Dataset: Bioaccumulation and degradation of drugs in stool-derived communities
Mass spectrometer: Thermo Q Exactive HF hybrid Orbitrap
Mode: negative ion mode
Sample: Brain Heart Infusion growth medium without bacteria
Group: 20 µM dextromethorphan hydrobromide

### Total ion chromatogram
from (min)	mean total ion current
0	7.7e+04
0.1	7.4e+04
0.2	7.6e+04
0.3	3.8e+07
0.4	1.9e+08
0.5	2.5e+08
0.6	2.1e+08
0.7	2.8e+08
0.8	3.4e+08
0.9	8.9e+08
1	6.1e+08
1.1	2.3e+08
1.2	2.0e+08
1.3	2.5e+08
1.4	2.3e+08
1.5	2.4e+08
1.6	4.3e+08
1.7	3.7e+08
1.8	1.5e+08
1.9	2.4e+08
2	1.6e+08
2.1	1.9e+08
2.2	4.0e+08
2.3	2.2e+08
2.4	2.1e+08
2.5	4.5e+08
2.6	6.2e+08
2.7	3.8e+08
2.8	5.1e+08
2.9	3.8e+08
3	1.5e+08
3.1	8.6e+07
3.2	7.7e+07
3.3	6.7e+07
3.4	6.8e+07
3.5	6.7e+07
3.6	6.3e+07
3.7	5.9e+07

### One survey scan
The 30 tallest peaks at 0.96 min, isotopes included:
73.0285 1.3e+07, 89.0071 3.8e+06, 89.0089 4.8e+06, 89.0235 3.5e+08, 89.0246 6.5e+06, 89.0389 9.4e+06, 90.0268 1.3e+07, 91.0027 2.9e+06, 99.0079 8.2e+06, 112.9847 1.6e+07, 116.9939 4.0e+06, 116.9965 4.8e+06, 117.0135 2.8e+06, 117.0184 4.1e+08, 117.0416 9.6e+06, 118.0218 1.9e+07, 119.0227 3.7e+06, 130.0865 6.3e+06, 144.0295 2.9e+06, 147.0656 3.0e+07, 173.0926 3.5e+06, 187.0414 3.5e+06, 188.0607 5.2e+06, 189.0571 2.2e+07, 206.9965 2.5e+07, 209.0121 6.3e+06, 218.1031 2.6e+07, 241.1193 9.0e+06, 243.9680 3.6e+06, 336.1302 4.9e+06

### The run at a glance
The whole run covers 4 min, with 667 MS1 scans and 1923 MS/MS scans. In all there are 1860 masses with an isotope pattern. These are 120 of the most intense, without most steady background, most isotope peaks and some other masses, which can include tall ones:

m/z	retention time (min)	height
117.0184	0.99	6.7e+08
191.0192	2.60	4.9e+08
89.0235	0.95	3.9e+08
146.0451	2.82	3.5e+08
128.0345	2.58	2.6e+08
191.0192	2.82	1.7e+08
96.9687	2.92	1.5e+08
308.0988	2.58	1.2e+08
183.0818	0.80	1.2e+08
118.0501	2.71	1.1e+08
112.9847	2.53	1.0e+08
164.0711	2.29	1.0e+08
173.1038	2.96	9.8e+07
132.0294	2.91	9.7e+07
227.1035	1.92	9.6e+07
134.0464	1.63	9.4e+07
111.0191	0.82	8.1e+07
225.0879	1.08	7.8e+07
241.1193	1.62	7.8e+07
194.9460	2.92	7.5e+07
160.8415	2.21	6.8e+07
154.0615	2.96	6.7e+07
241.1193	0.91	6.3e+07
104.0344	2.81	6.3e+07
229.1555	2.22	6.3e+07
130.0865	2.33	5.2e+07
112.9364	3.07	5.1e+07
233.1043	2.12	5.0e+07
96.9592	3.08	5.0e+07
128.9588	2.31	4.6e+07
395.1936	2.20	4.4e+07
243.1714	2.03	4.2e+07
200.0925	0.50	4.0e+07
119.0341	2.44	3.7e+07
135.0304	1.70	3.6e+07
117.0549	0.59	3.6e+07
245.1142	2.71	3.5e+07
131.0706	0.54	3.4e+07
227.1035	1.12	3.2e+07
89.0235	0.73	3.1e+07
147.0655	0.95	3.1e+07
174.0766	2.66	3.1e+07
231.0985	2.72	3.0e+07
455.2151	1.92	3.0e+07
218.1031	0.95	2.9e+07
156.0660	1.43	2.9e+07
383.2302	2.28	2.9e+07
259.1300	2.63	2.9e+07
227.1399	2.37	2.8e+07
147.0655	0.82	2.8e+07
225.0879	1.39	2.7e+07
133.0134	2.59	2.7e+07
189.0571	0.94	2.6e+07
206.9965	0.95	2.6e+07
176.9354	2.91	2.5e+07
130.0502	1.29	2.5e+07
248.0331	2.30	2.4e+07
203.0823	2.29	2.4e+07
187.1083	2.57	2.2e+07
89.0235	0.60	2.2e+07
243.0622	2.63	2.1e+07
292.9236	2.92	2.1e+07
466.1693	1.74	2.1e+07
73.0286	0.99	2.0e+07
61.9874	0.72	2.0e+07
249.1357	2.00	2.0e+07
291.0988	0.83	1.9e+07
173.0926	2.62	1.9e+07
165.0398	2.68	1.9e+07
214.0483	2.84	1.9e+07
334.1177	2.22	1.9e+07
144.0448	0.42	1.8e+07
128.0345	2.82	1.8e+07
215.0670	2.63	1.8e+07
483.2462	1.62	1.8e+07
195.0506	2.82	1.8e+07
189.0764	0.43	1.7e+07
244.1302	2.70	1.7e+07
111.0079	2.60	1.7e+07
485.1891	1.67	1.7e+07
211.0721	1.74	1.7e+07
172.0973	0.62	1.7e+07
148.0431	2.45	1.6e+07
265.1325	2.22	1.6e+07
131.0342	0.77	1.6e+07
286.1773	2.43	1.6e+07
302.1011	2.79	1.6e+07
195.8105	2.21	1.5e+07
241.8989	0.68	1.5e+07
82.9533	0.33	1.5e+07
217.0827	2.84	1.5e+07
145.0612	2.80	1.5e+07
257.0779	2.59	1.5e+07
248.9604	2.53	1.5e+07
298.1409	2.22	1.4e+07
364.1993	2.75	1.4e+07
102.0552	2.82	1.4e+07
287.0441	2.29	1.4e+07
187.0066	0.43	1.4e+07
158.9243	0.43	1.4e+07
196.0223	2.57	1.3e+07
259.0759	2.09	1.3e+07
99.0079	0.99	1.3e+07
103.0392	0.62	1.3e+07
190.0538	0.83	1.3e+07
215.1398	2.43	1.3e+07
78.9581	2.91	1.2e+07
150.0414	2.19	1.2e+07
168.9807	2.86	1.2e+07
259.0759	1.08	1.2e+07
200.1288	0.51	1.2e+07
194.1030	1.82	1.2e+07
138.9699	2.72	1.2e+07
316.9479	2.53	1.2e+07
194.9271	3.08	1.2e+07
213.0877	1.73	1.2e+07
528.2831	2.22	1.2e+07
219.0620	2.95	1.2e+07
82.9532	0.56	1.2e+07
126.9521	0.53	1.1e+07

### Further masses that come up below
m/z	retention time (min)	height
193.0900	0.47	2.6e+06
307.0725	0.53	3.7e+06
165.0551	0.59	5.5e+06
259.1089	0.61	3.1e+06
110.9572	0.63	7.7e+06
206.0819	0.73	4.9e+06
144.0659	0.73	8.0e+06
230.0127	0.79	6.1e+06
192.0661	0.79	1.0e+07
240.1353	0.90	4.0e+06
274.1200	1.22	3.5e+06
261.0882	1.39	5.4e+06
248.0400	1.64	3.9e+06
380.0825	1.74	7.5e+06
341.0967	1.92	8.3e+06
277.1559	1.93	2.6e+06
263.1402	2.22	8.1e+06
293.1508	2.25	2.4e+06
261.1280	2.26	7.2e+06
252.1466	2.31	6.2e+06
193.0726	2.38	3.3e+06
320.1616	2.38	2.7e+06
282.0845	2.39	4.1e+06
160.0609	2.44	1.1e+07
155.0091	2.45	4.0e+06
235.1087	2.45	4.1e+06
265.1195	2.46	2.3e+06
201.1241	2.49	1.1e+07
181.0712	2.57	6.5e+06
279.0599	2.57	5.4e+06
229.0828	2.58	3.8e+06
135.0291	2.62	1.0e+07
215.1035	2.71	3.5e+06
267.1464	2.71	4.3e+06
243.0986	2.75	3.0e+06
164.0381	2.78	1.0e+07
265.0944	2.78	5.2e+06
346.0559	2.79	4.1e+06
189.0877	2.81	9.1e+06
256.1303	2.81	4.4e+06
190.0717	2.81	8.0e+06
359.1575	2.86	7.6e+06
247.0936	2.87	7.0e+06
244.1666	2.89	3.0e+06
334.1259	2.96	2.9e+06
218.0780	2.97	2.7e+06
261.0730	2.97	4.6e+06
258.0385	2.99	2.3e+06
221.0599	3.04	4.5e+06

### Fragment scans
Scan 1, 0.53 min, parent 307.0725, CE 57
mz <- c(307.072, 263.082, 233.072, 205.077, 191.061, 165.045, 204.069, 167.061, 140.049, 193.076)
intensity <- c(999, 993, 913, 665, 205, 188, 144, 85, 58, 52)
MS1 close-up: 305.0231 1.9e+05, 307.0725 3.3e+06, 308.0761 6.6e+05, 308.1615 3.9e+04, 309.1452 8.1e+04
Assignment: Likely Flazin, O=C(O)c1cc2c([nH]c3ccccc32)c(-c2ccc(CO)o2)n1 (C17H12N2O4, [M-H]-). (p = 0.75). Likely class: Harmala alkaloids.
Candidates for C17H12N2O4 [M-H]-, with the chance of each: Flazin, O=C(O)c1cc2c([nH]c3ccccc32)c(-c2ccc(CO)o2)n1, p=0.75 | something else, p=0.25
Assigned peaks: 140.049 = C10H6N- (C7H5NO4 lost) | 167.061 = C11H7N2- (C6H4O4 lost) | 191.061 = C13H7N2- (C4H4O4 lost) | 193.076 = C13H9N2- (C4H2O4 lost) | 205.077 = C14H9N2- (C3H2O4 lost) | 233.072 = C15H9N2O- (C2H2O3 lost) | 263.082 = C16H11N2O2- (CO2 lost) | 307.072 = C17H11N2O4- precursor

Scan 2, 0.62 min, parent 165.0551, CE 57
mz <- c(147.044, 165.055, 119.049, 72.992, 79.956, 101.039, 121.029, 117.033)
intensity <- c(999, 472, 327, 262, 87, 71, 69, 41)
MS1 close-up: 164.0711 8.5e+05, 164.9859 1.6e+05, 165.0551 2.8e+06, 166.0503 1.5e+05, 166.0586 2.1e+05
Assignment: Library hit: 3-phenyllactic acid; C9H10O3; [M-H]-; O=C(O)C(O)Cc1ccccc1.
Assigned peaks: 72.992 = C2HO3- (C7H8 lost) | 101.039 = C8H5- (CH2O2 + H2O lost) | 117.033 = C8H5O- (CH4O2 lost) | 119.049 = C8H7O- (CH2O2 lost) | 147.044 = C9H7O2- (H2O lost) | 165.055 = C9H9O3- precursor

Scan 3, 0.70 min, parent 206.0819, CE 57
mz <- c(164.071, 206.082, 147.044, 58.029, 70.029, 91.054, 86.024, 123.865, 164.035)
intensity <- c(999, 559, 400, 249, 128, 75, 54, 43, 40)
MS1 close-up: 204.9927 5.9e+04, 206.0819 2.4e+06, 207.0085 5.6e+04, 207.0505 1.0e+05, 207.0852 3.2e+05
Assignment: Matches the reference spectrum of N-acetylphenylalanine. Formula C11H13NO3, ion [M-H]-, structure CC(=O)NC(Cc1ccccc1)C(=O)O.
Assigned peaks: 58.029 = C2H4NO- (C9H8O2 lost) | 70.029 = C3H4NO- (C8H8O2 lost) | 91.054 = C7H7- (C4H5NO3 lost) | 147.044 = C9H7O2- (C2H5NO lost) | 164.071 = C9H10NO2- (C2H2O lost) | 206.082 = C11H12NO3- precursor

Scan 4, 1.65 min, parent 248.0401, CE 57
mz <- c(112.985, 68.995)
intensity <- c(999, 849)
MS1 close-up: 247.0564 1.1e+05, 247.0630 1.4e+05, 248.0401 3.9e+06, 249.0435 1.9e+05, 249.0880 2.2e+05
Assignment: Likely Adenine, Nc1nc[nH]c2ncnc1-2 (C5H5N5, [M+CF3COO]-). This ion alone may not settle the call. (p = 0.88).
Assigned peaks: 68.995 = CF3- (C6H5N5O2 lost) | 112.985 = C2F3O2- (C5H5N5 lost)

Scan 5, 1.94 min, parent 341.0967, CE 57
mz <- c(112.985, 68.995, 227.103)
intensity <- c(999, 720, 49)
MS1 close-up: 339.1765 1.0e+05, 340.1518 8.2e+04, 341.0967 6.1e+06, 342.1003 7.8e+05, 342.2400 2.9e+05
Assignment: [M+CF3COO]- of C10H16N2O4; a weak lead is Pyroglutamylvaline, CC(C)C(NC(=O)C1CCC(=O)N1)C(=O)O or something close to it. This ion alone may not settle the call. (p = 0.57).
Assigned peaks: 68.995 = CF3- | 112.985 = C2F3O2-

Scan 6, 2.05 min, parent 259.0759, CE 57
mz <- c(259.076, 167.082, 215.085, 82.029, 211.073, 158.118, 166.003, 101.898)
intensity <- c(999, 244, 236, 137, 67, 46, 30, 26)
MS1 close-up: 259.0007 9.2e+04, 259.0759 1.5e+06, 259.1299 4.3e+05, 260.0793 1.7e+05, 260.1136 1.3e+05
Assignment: Likely PyroGlu-Met, CSCCC(NC(=O)C1CCC(=O)N1)C(=O)O or a close isomer (C10H16N2O4S, [M-H]-). (p = 0.71). Likely class: Carboxylic acids and derivatives.
Assigned peaks: 82.029 = C4H4NO- (C6H11NO3S lost) | 167.082 = C8H11N2O2- (C2H4O2S lost) | 215.085 = C9H15N2O2S- (CO2 lost) | 259.076 = C10H15N2O4S- precursor

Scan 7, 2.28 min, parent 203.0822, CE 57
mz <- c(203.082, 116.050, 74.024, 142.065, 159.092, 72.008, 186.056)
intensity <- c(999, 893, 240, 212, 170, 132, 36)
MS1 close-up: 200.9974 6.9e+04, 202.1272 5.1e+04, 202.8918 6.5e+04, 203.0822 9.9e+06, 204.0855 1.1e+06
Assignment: C11H12N2O2, seen as [M-H]-. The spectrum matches Tryptophan, NC(Cc1c[nH]c2ccccc12)C(=O)O (MSI level 2).
Assigned peaks: 72.008 = C2H2NO2- (C9H9N lost) | 74.024 = C2H4NO2- glycinate | 116.050 = C8H6N- (C3H5NO2 lost) | 142.065 = C10H8N- (CH3NO2 lost) | 159.092 = C10H11N2- (CO2 lost) | 186.056 = C11H8NO2- (NH3 lost) | 203.082 = C11H11N2O2- precursor

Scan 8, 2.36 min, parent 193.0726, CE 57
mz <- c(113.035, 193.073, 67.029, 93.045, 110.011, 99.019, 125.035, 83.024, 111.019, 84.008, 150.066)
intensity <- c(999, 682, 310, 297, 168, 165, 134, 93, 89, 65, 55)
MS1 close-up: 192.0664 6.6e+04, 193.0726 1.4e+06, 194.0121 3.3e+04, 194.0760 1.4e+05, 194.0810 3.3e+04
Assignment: [M-H]- of C8H10N4O2; a weak lead is Cyclo(-Gly-His), O=C1CNC(=O)C(Cc2cnc[nH]2)N1 or something close to it. (p = 0.65). Likely class: Carboxylic acids and derivatives.
Assigned peaks: 67.029 = C3H3N2- (C5H6N2O2 lost) | 83.024 = C3H3N2O- (C5H6N2O lost) | 84.008 = C3H2NO2- (C5H7N3 lost) | 93.045 = C5H5N2- (C3H4N2O2 lost) | 99.019 = C3H3N2O2- (C5H6N2 lost) | 111.019 = C4H3N2O2- (C4H6N2 lost) | 113.035 = C4H5N2O2- (C4H4N2 lost) | 125.035 = C5H5N2O2- (C3H4N2 lost) | 150.066 = C7H8N3O- (HNCO lost) | 193.073 = C8H9N4O2- precursor

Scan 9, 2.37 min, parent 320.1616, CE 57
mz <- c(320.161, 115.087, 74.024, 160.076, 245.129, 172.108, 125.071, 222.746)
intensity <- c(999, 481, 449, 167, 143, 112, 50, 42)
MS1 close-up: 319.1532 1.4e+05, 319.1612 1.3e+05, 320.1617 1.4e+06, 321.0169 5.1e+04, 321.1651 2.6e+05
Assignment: Likely Val-Phe-Gly, CC(C)C(N)C(=O)NC(Cc1ccccc1)C(=O)NCC(=O)O or a close isomer (C16H23N3O4, [M-H]-). (p = 0.74). Likely class: Polypeptides.
Assigned peaks: 74.024 = C2H4NO2- | 115.087 = C5H11N2O- | 125.071 = C6H9N2O- (C10H13NO3 lost) | 160.076 = C10H10NO- (C6H12N2O3 lost) | 172.108 = C7H14N3O2- (C9H8O2 lost) | 245.129 = C14H17N2O2- (C2H5NO2 lost) | 320.161 = C16H22N3O4- precursor

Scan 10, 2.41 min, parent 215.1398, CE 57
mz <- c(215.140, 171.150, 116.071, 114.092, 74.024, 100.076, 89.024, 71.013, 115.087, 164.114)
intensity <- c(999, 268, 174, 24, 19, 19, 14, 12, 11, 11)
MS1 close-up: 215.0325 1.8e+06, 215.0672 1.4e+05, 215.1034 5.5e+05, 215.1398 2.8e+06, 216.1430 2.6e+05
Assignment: [M-H]- of C10H20N2O3; a weak lead is Valylvaline, CC(C)C(N)C(=O)NC(C(=O)O)C(C)C or something close to it. (p = 0.54).
Assigned peaks: 71.013 = C3H3O2- (C7H16N2O lost) | 74.024 = C2H4NO2- (C8H15NO lost) | 89.024 = C3H5O3- (C7H14N2 lost) | 100.076 = C5H10NO- (C5H9NO2 lost) | 114.092 = C6H12NO- (C4H7NO2 lost) | 115.087 = C5H11N2O- (C5H8O2 lost) | 116.071 = C5H10NO2- (C5H9NO lost) | 171.150 = C9H19N2O- (CO2 lost) | 215.140 = C10H19N2O3- precursor

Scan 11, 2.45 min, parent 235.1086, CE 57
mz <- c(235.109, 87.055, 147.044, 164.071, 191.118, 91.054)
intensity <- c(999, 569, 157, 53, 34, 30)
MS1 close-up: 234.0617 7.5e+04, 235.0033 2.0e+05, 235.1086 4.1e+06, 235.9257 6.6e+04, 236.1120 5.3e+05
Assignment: [M-H]-, C12H16N2O3, CC(N)C(=O)NC(Cc1ccccc1)C(=O)O, Ala-phe [level 2].
Assigned peaks: 87.055 = C3H7N2O- (C9H8O2 lost) | 91.054 = C7H7- (C5H8N2O3 lost) | 147.044 = C9H7O2- (C3H8N2O lost) | 164.071 = C9H10NO2- (C3H5NO lost) | 191.118 = C11H15N2O- (CO2 lost) | 235.109 = C12H15N2O3- precursor

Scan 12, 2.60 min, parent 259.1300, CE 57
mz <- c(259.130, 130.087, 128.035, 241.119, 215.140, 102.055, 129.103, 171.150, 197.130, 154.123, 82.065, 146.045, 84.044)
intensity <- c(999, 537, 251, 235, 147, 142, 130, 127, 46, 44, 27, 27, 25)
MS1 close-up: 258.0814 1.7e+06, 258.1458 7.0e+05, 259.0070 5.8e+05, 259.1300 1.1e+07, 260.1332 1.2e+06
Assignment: [M-H]- of C11H20N2O5; a weak lead is Leu-Glu, CC(C)CC(N)C(=O)NC(CCC(=O)O)C(=O)O or something close to it. (p = 0.69).
Candidates for C11H20N2O5 [M-H]-, with the chance of each: Leu-Glu, CC(C)CC(N)C(=O)NC(CCC(=O)O)C(=O)O, p=0.10 | Isoleucylglutamate, CCC(C)C(N)C(=O)NC(CCC(=O)O)C(=O)O, p=0.07 | something else, p=0.83
Assigned peaks: 82.065 = C5H8N- (C6H11NO5 lost) | 84.044 = C4H6NO- (C7H13NO4 lost) | 102.055 = C4H8NO2- (C7H11NO3 lost) | 128.035 = C5H6NO3- (C6H13NO2 lost) | 129.103 = C6H13N2O- (C5H6O4 lost) | 130.087 = C6H12NO2- (C5H7NO3 lost) | 146.045 = C5H8NO4- (C6H11NO lost) | 154.123 = C9H16NO- (C2H3NO4 lost) | 171.150 = C9H19N2O- (C2O4 lost) | 197.130 = C10H17N2O2- (CH2O3 lost) | 215.140 = C10H19N2O3- (CO2 lost) | 241.119 = C11H17N2O4- (H2O lost) | 259.130 = C11H19N2O5- precursor

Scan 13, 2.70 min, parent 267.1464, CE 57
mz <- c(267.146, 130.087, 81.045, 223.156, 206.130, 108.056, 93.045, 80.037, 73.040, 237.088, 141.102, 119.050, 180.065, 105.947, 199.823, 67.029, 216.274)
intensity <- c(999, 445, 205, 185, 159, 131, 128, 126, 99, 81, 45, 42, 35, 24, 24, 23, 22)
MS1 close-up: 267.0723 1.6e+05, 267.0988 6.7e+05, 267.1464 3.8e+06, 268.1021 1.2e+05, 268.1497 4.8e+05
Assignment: [M-H]- of C12H20N4O3; a weak lead is Histidinyl-Leucine, CC(C)CC(NC(=O)C(N)Cc1c[nH]cn1)C(=O)O or something close to it. (p = 0.58). Likely class: Carboxylic acids and derivatives.
Candidates for C12H20N4O3 [M-H]-, with the chance of each: Histidinyl-Leucine, CC(C)CC(NC(=O)C(N)Cc1c[nH]cn1)C(=O)O, p=0.26 | Histidinyl-Isoleucine, CCC(C)C(NC(=O)C(N)Cc1c[nH]cn1)C(=O)O, p=0.16 | something else, p=0.58
Assigned peaks: 67.029 = C3H3N2- | 73.040 = C2H5N2O- (C10H14N2O2 lost) | 81.045 = C4H5N2- (C8H14N2O3 lost) | 93.045 = C5H5N2- (C7H14N2O3 lost) | 108.056 = C5H6N3- (C7H13NO3 lost) | 119.050 = C8H7O- (C4H12N4O2 lost) | 130.087 = C6H12NO2- (C6H7N3O lost) | 141.102 = C7H13N2O- (C5H6N2O2 lost) | 180.065 = C9H10NO3- (C3H9N3 lost) | 206.130 = C11H16N3O- (CH3NO2 lost) | 223.156 = C11H19N4O- (CO2 lost) | 267.146 = C12H19N4O3- precursor

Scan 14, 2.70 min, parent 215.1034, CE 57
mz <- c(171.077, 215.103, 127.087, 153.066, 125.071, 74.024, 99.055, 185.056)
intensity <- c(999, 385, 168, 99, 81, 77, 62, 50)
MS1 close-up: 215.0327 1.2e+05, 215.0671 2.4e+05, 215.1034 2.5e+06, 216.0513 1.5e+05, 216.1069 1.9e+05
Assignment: Likely prolylthreonine, CC(O)C(NC(=O)C1CCCN1)C(=O)O or a close isomer (C9H16N2O4, [M-H]-). (p = 0.74).
Assigned peaks: 74.024 = C2H4NO2- (C7H11NO2 lost) | 99.055 = C4H7N2O- (C5H8O3 lost) | 125.071 = C6H9N2O- (C3H6O3 lost) | 127.087 = C6H11N2O- (C3H4O3 lost) | 153.066 = C7H9N2O2- (C2H6O2 lost) | 171.077 = C7H11N2O3- (C2H4O lost) | 185.056 = C7H9N2O4- (C2H6 lost) | 215.103 = C9H15N2O4- precursor

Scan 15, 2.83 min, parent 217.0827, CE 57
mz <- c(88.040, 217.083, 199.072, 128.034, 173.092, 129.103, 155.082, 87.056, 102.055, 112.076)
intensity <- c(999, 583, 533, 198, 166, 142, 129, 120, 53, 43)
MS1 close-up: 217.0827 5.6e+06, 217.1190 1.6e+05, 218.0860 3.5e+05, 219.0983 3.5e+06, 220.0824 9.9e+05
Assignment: Likely Alanine glutamate, CC(N)C(=O)NC(CCC(=O)O)C(=O)O or a close isomer (C8H14N2O5, [M-H]-). (p = 0.76).
Assigned peaks: 87.056 = C3H7N2O- (C5H6O4 lost) | 88.040 = C3H6NO2- (C5H7NO3 lost) | 102.055 = C4H8NO2- (C4H5NO3 lost) | 112.076 = C6H10NO- (C2H3NO4 lost) | 128.034 = C5H6NO3- (C3H7NO2 lost) | 129.103 = C6H13N2O- (C2O4 lost) | 155.082 = C7H11N2O2- (CH2O3 lost) | 173.092 = C7H13N2O3- (CO2 lost) | 199.072 = C8H11N2O4- (H2O lost) | 217.083 = C8H13N2O5- precursor

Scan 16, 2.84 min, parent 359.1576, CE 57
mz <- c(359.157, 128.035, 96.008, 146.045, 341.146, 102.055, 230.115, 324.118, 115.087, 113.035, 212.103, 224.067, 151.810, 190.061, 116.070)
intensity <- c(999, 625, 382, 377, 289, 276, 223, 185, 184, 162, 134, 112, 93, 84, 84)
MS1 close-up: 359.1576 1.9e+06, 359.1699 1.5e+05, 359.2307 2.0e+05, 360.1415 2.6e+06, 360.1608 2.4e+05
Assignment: [M-H]- of C14H24N4O7; a weak lead is Val-Asn-Glu, CC(C)C(N)C(=O)NC(CC(N)=O)C(=O)NC(CCC(=O)O)C(=O)O or something close to it. (p = 0.54).
Assigned peaks: 96.008 = C4H2NO2- | 102.055 = C4H8NO2- | 113.035 = C4H5N2O2- | 115.087 = C5H11N2O- | 116.070 = C5H10NO2- | 128.035 = C5H6NO3- | 146.045 = C5H8NO4- | 190.061 = C9H8N3O2- | 212.103 = C9H14N3O3- (C5H9NO4 lost) | 224.067 = C9H10N3O4- (C5H13NO3 lost) | 324.118 = C14H18N3O6- (H2O + NH3 lost) | 341.146 = C14H21N4O6- (H2O lost) | 359.157 = C14H23N4O7- precursor

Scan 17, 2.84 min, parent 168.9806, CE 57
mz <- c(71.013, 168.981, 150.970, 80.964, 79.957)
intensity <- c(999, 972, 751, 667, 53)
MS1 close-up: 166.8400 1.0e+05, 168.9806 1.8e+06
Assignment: Likely 3-sulfolactic acid, O=C(O)C(O)CS(=O)(=O)O (C3H6O6S, [M-H]-). (p = 0.77).
Candidates for C3H6O6S [M-H]-, with the chance of each: 3-sulfolactic acid, O=C(O)C(O)CS(=O)(=O)O, p=0.77 | something else, p=0.23
Assigned peaks: 71.013 = C3H3O2- (H2O4S lost) | 80.964 = HO3S- (C3H4O3 lost) | 150.970 = C3H3O5S- (H2O lost) | 168.981 = C3H5O6S- precursor

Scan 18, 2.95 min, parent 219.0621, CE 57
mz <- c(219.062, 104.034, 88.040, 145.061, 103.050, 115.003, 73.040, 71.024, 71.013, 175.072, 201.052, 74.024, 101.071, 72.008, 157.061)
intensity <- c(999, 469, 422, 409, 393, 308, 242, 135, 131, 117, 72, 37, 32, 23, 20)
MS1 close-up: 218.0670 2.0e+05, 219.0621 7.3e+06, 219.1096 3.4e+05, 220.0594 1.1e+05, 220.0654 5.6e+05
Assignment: [M-H]- of C7H12N2O6; a weak lead is H-ser-asp-oh, NC(CO)C(=O)NC(CC(=O)O)C(=O)O or something close to it. (p = 0.63). Likely class: Carboxylic acids and derivatives.
Assigned peaks: 71.013 = C3H3O2- (C4H8N2O4 lost) | 71.024 = C2H3N2O- (C5H8O5 lost) | 72.008 = C2H2NO2- (C5H9NO4 lost) | 73.040 = C2H5N2O- (C5H6O5 lost) | 74.024 = C2H4NO2- (C5H7NO4 lost) | 88.040 = C3H6NO2- (C4H5NO4 lost) | 101.071 = C4H9N2O- (C3H2O5 lost) | 103.050 = C3H7N2O2- (C4H4O4 lost) | 104.034 = C3H6NO3- (C4H5NO3 lost) | 115.003 = C4H3O4- (C3H8N2O2 lost) | 145.061 = C5H9N2O3- (C2H2O3 lost) | 157.061 = C6H9N2O3- (CH2O3 lost) | 175.072 = C6H11N2O4- (CO2 lost) | 201.052 = C7H9N2O5- (H2O lost) | 219.062 = C7H11N2O6- precursor

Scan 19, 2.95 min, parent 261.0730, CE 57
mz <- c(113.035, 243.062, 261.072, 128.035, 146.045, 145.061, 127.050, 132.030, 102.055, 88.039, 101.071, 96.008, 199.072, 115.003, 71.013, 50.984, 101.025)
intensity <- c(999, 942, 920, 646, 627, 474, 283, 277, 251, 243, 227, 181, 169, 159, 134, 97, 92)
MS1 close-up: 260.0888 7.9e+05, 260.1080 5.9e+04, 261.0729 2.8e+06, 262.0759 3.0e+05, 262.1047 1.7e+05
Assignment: C9H14N2O7, [M-H]-: Asp-Glu or an isomer (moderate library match). NC(CC(=O)O)C(=O)NC(CCC(=O)O)C(=O)O.
Assigned peaks: 96.008 = C4H2NO2- (C5H11NO5 lost) | 102.055 = C4H8NO2- (C5H5NO5 lost) | 113.035 = C4H5N2O2- (C5H8O5 lost) | 128.035 = C5H6NO3- (C4H7NO4 lost) | 146.045 = C5H8NO4- (C4H5NO3 lost) | 199.072 = C8H11N2O4- (CH2O3 lost) | 243.062 = C9H11N2O6- (H2O lost) | 261.072 = C9H13N2O7- precursor

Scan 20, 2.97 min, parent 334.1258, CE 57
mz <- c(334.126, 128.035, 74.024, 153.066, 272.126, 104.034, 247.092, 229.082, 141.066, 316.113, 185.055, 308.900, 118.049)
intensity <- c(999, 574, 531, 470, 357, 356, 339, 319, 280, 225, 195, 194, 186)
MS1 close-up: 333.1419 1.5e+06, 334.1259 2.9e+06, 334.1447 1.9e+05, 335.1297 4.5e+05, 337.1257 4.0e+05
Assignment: [M-H]- of C12H21N3O8; a weak lead is Thr-Glu-Ser, CC(O)C(N)C(=O)NC(CCC(=O)O)C(=O)NC(CO)C(=O)O or something close to it. (p = 0.58).
Assigned peaks: 74.024 = C2H4NO2- | 104.034 = C3H6NO3- | 118.049 = C4H8NO3- | 128.035 = C5H6NO3- | 141.066 = C6H9N2O2- (C6H11NO6 lost) | 153.066 = C7H9N2O2- (C5H11NO6 lost) | 185.055 = C7H9N2O4- (C5H11NO4 lost) | 229.082 = C9H13N2O5- (C3H7NO3 lost) | 247.092 = C9H15N2O6- (C3H5NO2 lost) | 272.126 = C11H18N3O5- (CH2O3 lost) | 316.113 = C12H18N3O7- (H2O lost) | 334.126 = C12H20N3O8- precursor

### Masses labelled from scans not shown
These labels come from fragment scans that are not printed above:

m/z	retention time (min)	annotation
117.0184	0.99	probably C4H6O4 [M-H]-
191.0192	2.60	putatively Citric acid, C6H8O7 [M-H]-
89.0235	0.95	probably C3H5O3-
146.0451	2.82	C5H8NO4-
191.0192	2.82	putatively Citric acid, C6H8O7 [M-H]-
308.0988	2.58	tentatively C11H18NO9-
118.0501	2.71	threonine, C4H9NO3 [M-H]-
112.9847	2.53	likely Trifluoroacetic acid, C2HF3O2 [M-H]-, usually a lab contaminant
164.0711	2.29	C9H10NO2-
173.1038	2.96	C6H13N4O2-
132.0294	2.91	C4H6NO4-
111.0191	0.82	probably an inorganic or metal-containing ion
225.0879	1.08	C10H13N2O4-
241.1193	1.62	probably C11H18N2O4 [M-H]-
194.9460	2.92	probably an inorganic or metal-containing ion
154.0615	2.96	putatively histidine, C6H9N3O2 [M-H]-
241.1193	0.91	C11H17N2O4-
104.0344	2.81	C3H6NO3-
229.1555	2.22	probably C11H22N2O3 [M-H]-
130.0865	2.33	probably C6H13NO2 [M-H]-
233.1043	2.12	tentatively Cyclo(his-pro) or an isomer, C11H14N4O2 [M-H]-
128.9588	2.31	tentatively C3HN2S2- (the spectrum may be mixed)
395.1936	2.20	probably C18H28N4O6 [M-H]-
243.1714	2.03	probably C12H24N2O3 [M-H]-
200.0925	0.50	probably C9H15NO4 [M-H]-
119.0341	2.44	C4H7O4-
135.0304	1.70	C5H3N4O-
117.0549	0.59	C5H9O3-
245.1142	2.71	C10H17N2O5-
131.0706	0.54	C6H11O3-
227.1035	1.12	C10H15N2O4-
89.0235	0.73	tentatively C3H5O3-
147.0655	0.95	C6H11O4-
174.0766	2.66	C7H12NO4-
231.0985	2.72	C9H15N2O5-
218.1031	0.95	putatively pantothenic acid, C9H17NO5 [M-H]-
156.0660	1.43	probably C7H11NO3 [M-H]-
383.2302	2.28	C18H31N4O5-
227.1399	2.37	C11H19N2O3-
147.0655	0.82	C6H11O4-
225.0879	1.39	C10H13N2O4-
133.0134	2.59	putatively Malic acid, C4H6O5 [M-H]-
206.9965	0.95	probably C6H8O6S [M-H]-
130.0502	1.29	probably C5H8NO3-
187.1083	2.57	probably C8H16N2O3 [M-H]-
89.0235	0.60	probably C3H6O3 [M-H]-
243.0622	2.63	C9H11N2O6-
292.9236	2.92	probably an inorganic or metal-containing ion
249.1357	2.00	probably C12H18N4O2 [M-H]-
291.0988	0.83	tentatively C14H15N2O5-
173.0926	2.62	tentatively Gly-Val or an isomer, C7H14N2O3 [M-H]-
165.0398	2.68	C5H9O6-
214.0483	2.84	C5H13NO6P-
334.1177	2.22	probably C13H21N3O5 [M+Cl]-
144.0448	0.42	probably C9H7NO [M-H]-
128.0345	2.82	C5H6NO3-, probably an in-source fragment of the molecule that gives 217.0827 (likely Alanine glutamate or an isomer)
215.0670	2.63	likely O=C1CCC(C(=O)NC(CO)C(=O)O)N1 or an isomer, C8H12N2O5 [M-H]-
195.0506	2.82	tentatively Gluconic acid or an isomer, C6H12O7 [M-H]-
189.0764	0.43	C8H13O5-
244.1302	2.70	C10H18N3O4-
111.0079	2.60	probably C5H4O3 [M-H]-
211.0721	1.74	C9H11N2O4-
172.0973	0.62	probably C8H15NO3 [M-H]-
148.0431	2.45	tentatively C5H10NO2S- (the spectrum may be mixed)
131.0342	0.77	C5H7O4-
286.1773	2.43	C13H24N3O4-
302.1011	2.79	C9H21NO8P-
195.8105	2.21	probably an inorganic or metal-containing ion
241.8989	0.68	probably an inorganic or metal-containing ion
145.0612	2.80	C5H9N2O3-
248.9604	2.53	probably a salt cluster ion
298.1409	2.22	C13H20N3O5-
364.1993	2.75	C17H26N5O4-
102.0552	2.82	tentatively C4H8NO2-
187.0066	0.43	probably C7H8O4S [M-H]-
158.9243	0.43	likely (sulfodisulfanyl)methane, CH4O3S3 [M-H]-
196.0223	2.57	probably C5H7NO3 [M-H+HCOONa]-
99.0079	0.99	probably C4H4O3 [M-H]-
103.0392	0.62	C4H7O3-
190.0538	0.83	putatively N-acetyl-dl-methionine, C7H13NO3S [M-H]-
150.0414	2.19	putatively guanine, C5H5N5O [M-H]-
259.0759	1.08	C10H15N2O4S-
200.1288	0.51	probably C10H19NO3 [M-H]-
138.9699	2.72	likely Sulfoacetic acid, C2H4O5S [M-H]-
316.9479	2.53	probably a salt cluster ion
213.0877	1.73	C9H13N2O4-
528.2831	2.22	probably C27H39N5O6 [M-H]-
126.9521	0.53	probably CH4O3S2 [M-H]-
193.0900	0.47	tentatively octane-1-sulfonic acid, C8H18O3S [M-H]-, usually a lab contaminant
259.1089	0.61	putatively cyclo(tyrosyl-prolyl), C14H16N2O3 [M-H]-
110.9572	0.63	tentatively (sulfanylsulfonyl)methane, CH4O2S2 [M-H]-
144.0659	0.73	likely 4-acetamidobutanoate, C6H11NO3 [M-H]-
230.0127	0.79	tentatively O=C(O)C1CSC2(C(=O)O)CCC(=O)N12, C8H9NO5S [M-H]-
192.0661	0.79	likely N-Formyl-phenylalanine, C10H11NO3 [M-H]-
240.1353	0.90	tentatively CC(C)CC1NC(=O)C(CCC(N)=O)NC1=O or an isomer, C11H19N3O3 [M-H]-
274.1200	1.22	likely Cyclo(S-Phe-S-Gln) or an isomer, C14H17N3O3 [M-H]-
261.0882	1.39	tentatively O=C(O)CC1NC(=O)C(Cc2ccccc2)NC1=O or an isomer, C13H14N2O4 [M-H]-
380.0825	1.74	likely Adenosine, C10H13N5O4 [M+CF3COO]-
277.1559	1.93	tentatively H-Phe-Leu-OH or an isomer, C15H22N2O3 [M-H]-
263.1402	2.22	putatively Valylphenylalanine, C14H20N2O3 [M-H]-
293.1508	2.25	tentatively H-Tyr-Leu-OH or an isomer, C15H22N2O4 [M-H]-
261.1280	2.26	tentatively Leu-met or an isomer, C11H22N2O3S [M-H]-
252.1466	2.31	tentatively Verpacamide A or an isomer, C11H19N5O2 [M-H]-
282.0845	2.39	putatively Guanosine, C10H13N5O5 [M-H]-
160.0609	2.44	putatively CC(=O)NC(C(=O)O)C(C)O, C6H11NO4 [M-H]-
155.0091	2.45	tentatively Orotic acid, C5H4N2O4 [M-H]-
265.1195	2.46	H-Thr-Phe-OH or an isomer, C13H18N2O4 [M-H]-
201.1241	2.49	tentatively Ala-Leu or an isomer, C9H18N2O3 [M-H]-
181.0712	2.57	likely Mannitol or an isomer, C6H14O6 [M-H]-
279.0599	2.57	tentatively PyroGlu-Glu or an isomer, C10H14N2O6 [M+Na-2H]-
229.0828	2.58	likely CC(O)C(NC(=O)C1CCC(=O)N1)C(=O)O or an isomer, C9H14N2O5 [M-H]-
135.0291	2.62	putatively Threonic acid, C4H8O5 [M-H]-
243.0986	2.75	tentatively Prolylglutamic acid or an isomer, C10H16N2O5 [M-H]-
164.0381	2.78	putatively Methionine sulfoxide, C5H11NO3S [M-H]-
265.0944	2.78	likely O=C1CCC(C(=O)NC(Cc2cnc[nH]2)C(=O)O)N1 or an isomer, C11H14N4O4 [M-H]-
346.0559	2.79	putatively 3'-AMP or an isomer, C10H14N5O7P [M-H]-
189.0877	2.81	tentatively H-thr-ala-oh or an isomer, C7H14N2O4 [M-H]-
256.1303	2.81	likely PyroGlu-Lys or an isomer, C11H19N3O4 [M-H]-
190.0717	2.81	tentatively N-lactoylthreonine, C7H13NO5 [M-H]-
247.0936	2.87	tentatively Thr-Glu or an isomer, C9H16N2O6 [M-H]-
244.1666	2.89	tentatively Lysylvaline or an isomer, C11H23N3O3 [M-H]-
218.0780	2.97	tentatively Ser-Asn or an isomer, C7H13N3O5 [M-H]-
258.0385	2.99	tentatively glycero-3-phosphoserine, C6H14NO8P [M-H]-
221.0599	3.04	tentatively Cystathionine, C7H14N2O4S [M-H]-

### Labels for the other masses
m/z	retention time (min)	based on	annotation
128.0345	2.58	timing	probably [M-H]- of the molecule that gives 196.0223 (C5H7NO3)
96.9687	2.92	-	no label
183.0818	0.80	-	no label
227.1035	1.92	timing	probably [M-H]- of the molecule that gives 341.0967 (tentatively Pyroglutamylvaline or an isomer)
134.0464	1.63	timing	probably [M-H]- of the molecule that gives 248.0400 (likely Adenine)
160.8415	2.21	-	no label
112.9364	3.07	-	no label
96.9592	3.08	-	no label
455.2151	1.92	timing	probably [2M-H]- of the molecule that gives 341.0967 (tentatively Pyroglutamylvaline or an isomer)
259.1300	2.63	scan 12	tentatively Leu-Glu or an isomer, C11H20N2O5 [M-H]-
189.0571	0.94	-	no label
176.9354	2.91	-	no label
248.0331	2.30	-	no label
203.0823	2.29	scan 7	putatively Tryptophan, C11H12N2O2 [M-H]-
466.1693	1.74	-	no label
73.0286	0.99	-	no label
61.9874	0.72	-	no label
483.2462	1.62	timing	probably [2M-H]- of the molecule that gives 241.1193 (C11H18N2O4)
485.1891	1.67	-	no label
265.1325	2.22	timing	probably [M+Cl]- of the molecule that gives 229.1555 (C11H22N2O3)
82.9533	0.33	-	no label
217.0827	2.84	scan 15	likely Alanine glutamate or an isomer, C8H14N2O5 [M-H]-
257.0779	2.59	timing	probably [M-H]- of the molecule that gives 279.0599 (tentatively PyroGlu-Glu or an isomer)
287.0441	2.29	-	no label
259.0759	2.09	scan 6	likely PyroGlu-Met or an isomer, C10H16N2O4S [M-H]-
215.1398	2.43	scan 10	tentatively Valylvaline or an isomer, C10H20N2O3 [M-H]-
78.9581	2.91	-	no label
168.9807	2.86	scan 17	likely 3-sulfolactic acid, C3H6O6S [M-H]-
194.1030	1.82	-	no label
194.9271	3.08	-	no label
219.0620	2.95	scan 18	tentatively H-ser-asp-oh or an isomer, C7H12N2O6 [M-H]-
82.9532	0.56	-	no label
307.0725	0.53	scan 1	likely Flazin, C17H12N2O4 [M-H]-
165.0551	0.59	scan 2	putatively 3-phenyllactic acid, C9H10O3 [M-H]-
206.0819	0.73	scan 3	putatively N-acetylphenylalanine, C11H13NO3 [M-H]-
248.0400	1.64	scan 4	likely Adenine, C5H5N5 [M+CF3COO]-
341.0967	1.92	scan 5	tentatively Pyroglutamylvaline or an isomer, C10H16N2O4 [M+CF3COO]-
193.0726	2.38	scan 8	tentatively Cyclo(-Gly-His) or an isomer, C8H10N4O2 [M-H]-
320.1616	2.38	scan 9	likely Val-Phe-Gly or an isomer, C16H23N3O4 [M-H]-
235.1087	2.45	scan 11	putatively Ala-phe, C12H16N2O3 [M-H]-
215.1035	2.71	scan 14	likely prolylthreonine or an isomer, C9H16N2O4 [M-H]-
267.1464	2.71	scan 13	tentatively Histidinyl-Leucine or an isomer, C12H20N4O3 [M-H]-
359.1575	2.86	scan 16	tentatively Val-Asn-Glu or an isomer, C14H24N4O7 [M-H]-
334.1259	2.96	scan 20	tentatively Thr-Glu-Ser or an isomer, C12H21N3O8 [M-H]-
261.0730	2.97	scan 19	tentatively Asp-Glu or an isomer, C9H14N2O7 [M-H]-

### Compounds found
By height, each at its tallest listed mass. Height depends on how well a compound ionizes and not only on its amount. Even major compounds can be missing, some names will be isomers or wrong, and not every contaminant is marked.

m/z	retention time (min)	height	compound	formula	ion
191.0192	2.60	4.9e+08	putatively Citric acid	C6H8O7	[M-H]-
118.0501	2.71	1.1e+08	threonine	C4H9NO3	[M-H]-
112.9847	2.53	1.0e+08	likely Trifluoroacetic acid, usually a lab contaminant	C2HF3O2	[M-H]-
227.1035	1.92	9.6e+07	tentatively Pyroglutamylvaline or an isomer	C10H16N2O4	probably [M-H]-
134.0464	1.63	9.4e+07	likely Adenine	C5H5N5	probably [M-H]-
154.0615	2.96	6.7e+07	putatively histidine	C6H9N3O2	[M-H]-
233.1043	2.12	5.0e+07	tentatively Cyclo(his-pro) or an isomer	C11H14N4O2	[M-H]-
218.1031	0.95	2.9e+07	putatively pantothenic acid	C9H17NO5	[M-H]-
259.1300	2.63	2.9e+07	tentatively Leu-Glu or an isomer	C11H20N2O5	[M-H]-
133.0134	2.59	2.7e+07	putatively Malic acid	C4H6O5	[M-H]-
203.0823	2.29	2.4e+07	putatively Tryptophan	C11H12N2O2	[M-H]-
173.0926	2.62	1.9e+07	tentatively Gly-Val or an isomer	C7H14N2O3	[M-H]-
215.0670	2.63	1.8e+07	likely O=C1CCC(C(=O)NC(CO)C(=O)O)N1 or an isomer	C8H12N2O5	[M-H]-
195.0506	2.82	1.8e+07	tentatively Gluconic acid or an isomer	C6H12O7	[M-H]-
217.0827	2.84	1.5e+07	likely Alanine glutamate or an isomer	C8H14N2O5	[M-H]-
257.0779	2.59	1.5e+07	tentatively PyroGlu-Glu or an isomer	C10H14N2O6	probably [M-H]-
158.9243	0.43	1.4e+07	likely (sulfodisulfanyl)methane	CH4O3S3	[M-H]-
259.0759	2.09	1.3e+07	likely PyroGlu-Met or an isomer	C10H16N2O4S	[M-H]-
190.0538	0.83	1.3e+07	putatively N-acetyl-dl-methionine	C7H13NO3S	[M-H]-
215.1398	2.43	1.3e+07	tentatively Valylvaline or an isomer	C10H20N2O3	[M-H]-
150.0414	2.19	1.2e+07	putatively guanine	C5H5N5O	[M-H]-
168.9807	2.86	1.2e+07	likely 3-sulfolactic acid	C3H6O6S	[M-H]-
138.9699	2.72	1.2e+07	likely Sulfoacetic acid	C2H4O5S	[M-H]-
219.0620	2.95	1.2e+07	tentatively H-ser-asp-oh or an isomer	C7H12N2O6	[M-H]-
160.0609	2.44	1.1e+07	putatively CC(=O)NC(C(=O)O)C(C)O	C6H11NO4	[M-H]-
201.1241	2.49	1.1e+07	tentatively Ala-Leu or an isomer	C9H18N2O3	[M-H]-
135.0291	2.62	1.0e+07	putatively Threonic acid	C4H8O5	[M-H]-
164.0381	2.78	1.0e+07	putatively Methionine sulfoxide	C5H11NO3S	[M-H]-
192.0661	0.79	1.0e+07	likely N-Formyl-phenylalanine	C10H11NO3	[M-H]-
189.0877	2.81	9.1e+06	tentatively H-thr-ala-oh or an isomer	C7H14N2O4	[M-H]-
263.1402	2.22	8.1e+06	putatively Valylphenylalanine	C14H20N2O3	[M-H]-
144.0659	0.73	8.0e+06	likely 4-acetamidobutanoate	C6H11NO3	[M-H]-
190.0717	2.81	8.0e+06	tentatively N-lactoylthreonine	C7H13NO5	[M-H]-
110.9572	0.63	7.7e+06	tentatively (sulfanylsulfonyl)methane	CH4O2S2	[M-H]-
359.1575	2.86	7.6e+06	tentatively Val-Asn-Glu or an isomer	C14H24N4O7	[M-H]-
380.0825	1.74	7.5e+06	likely Adenosine	C10H13N5O4	[M+CF3COO]-
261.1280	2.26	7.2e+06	tentatively Leu-met or an isomer	C11H22N2O3S	[M-H]-
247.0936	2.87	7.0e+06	tentatively Thr-Glu or an isomer	C9H16N2O6	[M-H]-
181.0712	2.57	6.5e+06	likely Mannitol or an isomer	C6H14O6	[M-H]-
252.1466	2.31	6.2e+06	tentatively Verpacamide A or an isomer	C11H19N5O2	[M-H]-
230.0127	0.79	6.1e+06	tentatively O=C(O)C1CSC2(C(=O)O)CCC(=O)N12	C8H9NO5S	[M-H]-
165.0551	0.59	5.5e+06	putatively 3-phenyllactic acid	C9H10O3	[M-H]-
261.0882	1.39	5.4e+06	tentatively O=C(O)CC1NC(=O)C(Cc2ccccc2)NC1=O or an isomer	C13H14N2O4	[M-H]-
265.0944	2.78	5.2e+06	likely O=C1CCC(C(=O)NC(Cc2cnc[nH]2)C(=O)O)N1 or an isomer	C11H14N4O4	[M-H]-
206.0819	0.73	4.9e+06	putatively N-acetylphenylalanine	C11H13NO3	[M-H]-
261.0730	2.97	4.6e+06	tentatively Asp-Glu or an isomer	C9H14N2O7	[M-H]-
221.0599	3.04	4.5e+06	tentatively Cystathionine	C7H14N2O4S	[M-H]-
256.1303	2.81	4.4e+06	likely PyroGlu-Lys or an isomer	C11H19N3O4	[M-H]-
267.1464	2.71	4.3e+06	tentatively Histidinyl-Leucine or an isomer	C12H20N4O3	[M-H]-
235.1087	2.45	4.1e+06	putatively Ala-phe	C12H16N2O3	[M-H]-
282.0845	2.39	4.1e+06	putatively Guanosine	C10H13N5O5	[M-H]-
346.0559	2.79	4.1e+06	putatively 3'-AMP or an isomer	C10H14N5O7P	[M-H]-
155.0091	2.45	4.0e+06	tentatively Orotic acid	C5H4N2O4	[M-H]-
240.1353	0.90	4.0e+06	tentatively CC(C)CC1NC(=O)C(CCC(N)=O)NC1=O or an isomer	C11H19N3O3	[M-H]-
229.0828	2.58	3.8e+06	likely CC(O)C(NC(=O)C1CCC(=O)N1)C(=O)O or an isomer	C9H14N2O5	[M-H]-
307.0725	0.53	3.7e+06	likely Flazin	C17H12N2O4	[M-H]-
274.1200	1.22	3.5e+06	likely Cyclo(S-Phe-S-Gln) or an isomer	C14H17N3O3	[M-H]-
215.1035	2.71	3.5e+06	likely prolylthreonine or an isomer	C9H16N2O4	[M-H]-
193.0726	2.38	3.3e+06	tentatively Cyclo(-Gly-His) or an isomer	C8H10N4O2	[M-H]-
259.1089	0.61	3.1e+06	putatively cyclo(tyrosyl-prolyl)	C14H16N2O3	[M-H]-
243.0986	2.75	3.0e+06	tentatively Prolylglutamic acid or an isomer	C10H16N2O5	[M-H]-
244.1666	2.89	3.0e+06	tentatively Lysylvaline or an isomer	C11H23N3O3	[M-H]-
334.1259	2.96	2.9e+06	tentatively Thr-Glu-Ser or an isomer	C12H21N3O8	[M-H]-
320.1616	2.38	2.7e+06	likely Val-Phe-Gly or an isomer	C16H23N3O4	[M-H]-
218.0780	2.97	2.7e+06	tentatively Ser-Asn or an isomer	C7H13N3O5	[M-H]-
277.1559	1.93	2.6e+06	tentatively H-Phe-Leu-OH or an isomer	C15H22N2O3	[M-H]-
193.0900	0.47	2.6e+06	tentatively octane-1-sulfonic acid, usually a lab contaminant	C8H18O3S	[M-H]-
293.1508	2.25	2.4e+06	tentatively H-Tyr-Leu-OH or an isomer	C15H22N2O4	[M-H]-
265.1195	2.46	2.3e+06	H-Thr-Phe-OH or an isomer	C13H18N2O4	[M-H]-
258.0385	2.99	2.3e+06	tentatively glycero-3-phosphoserine	C6H14NO8P	[M-H]-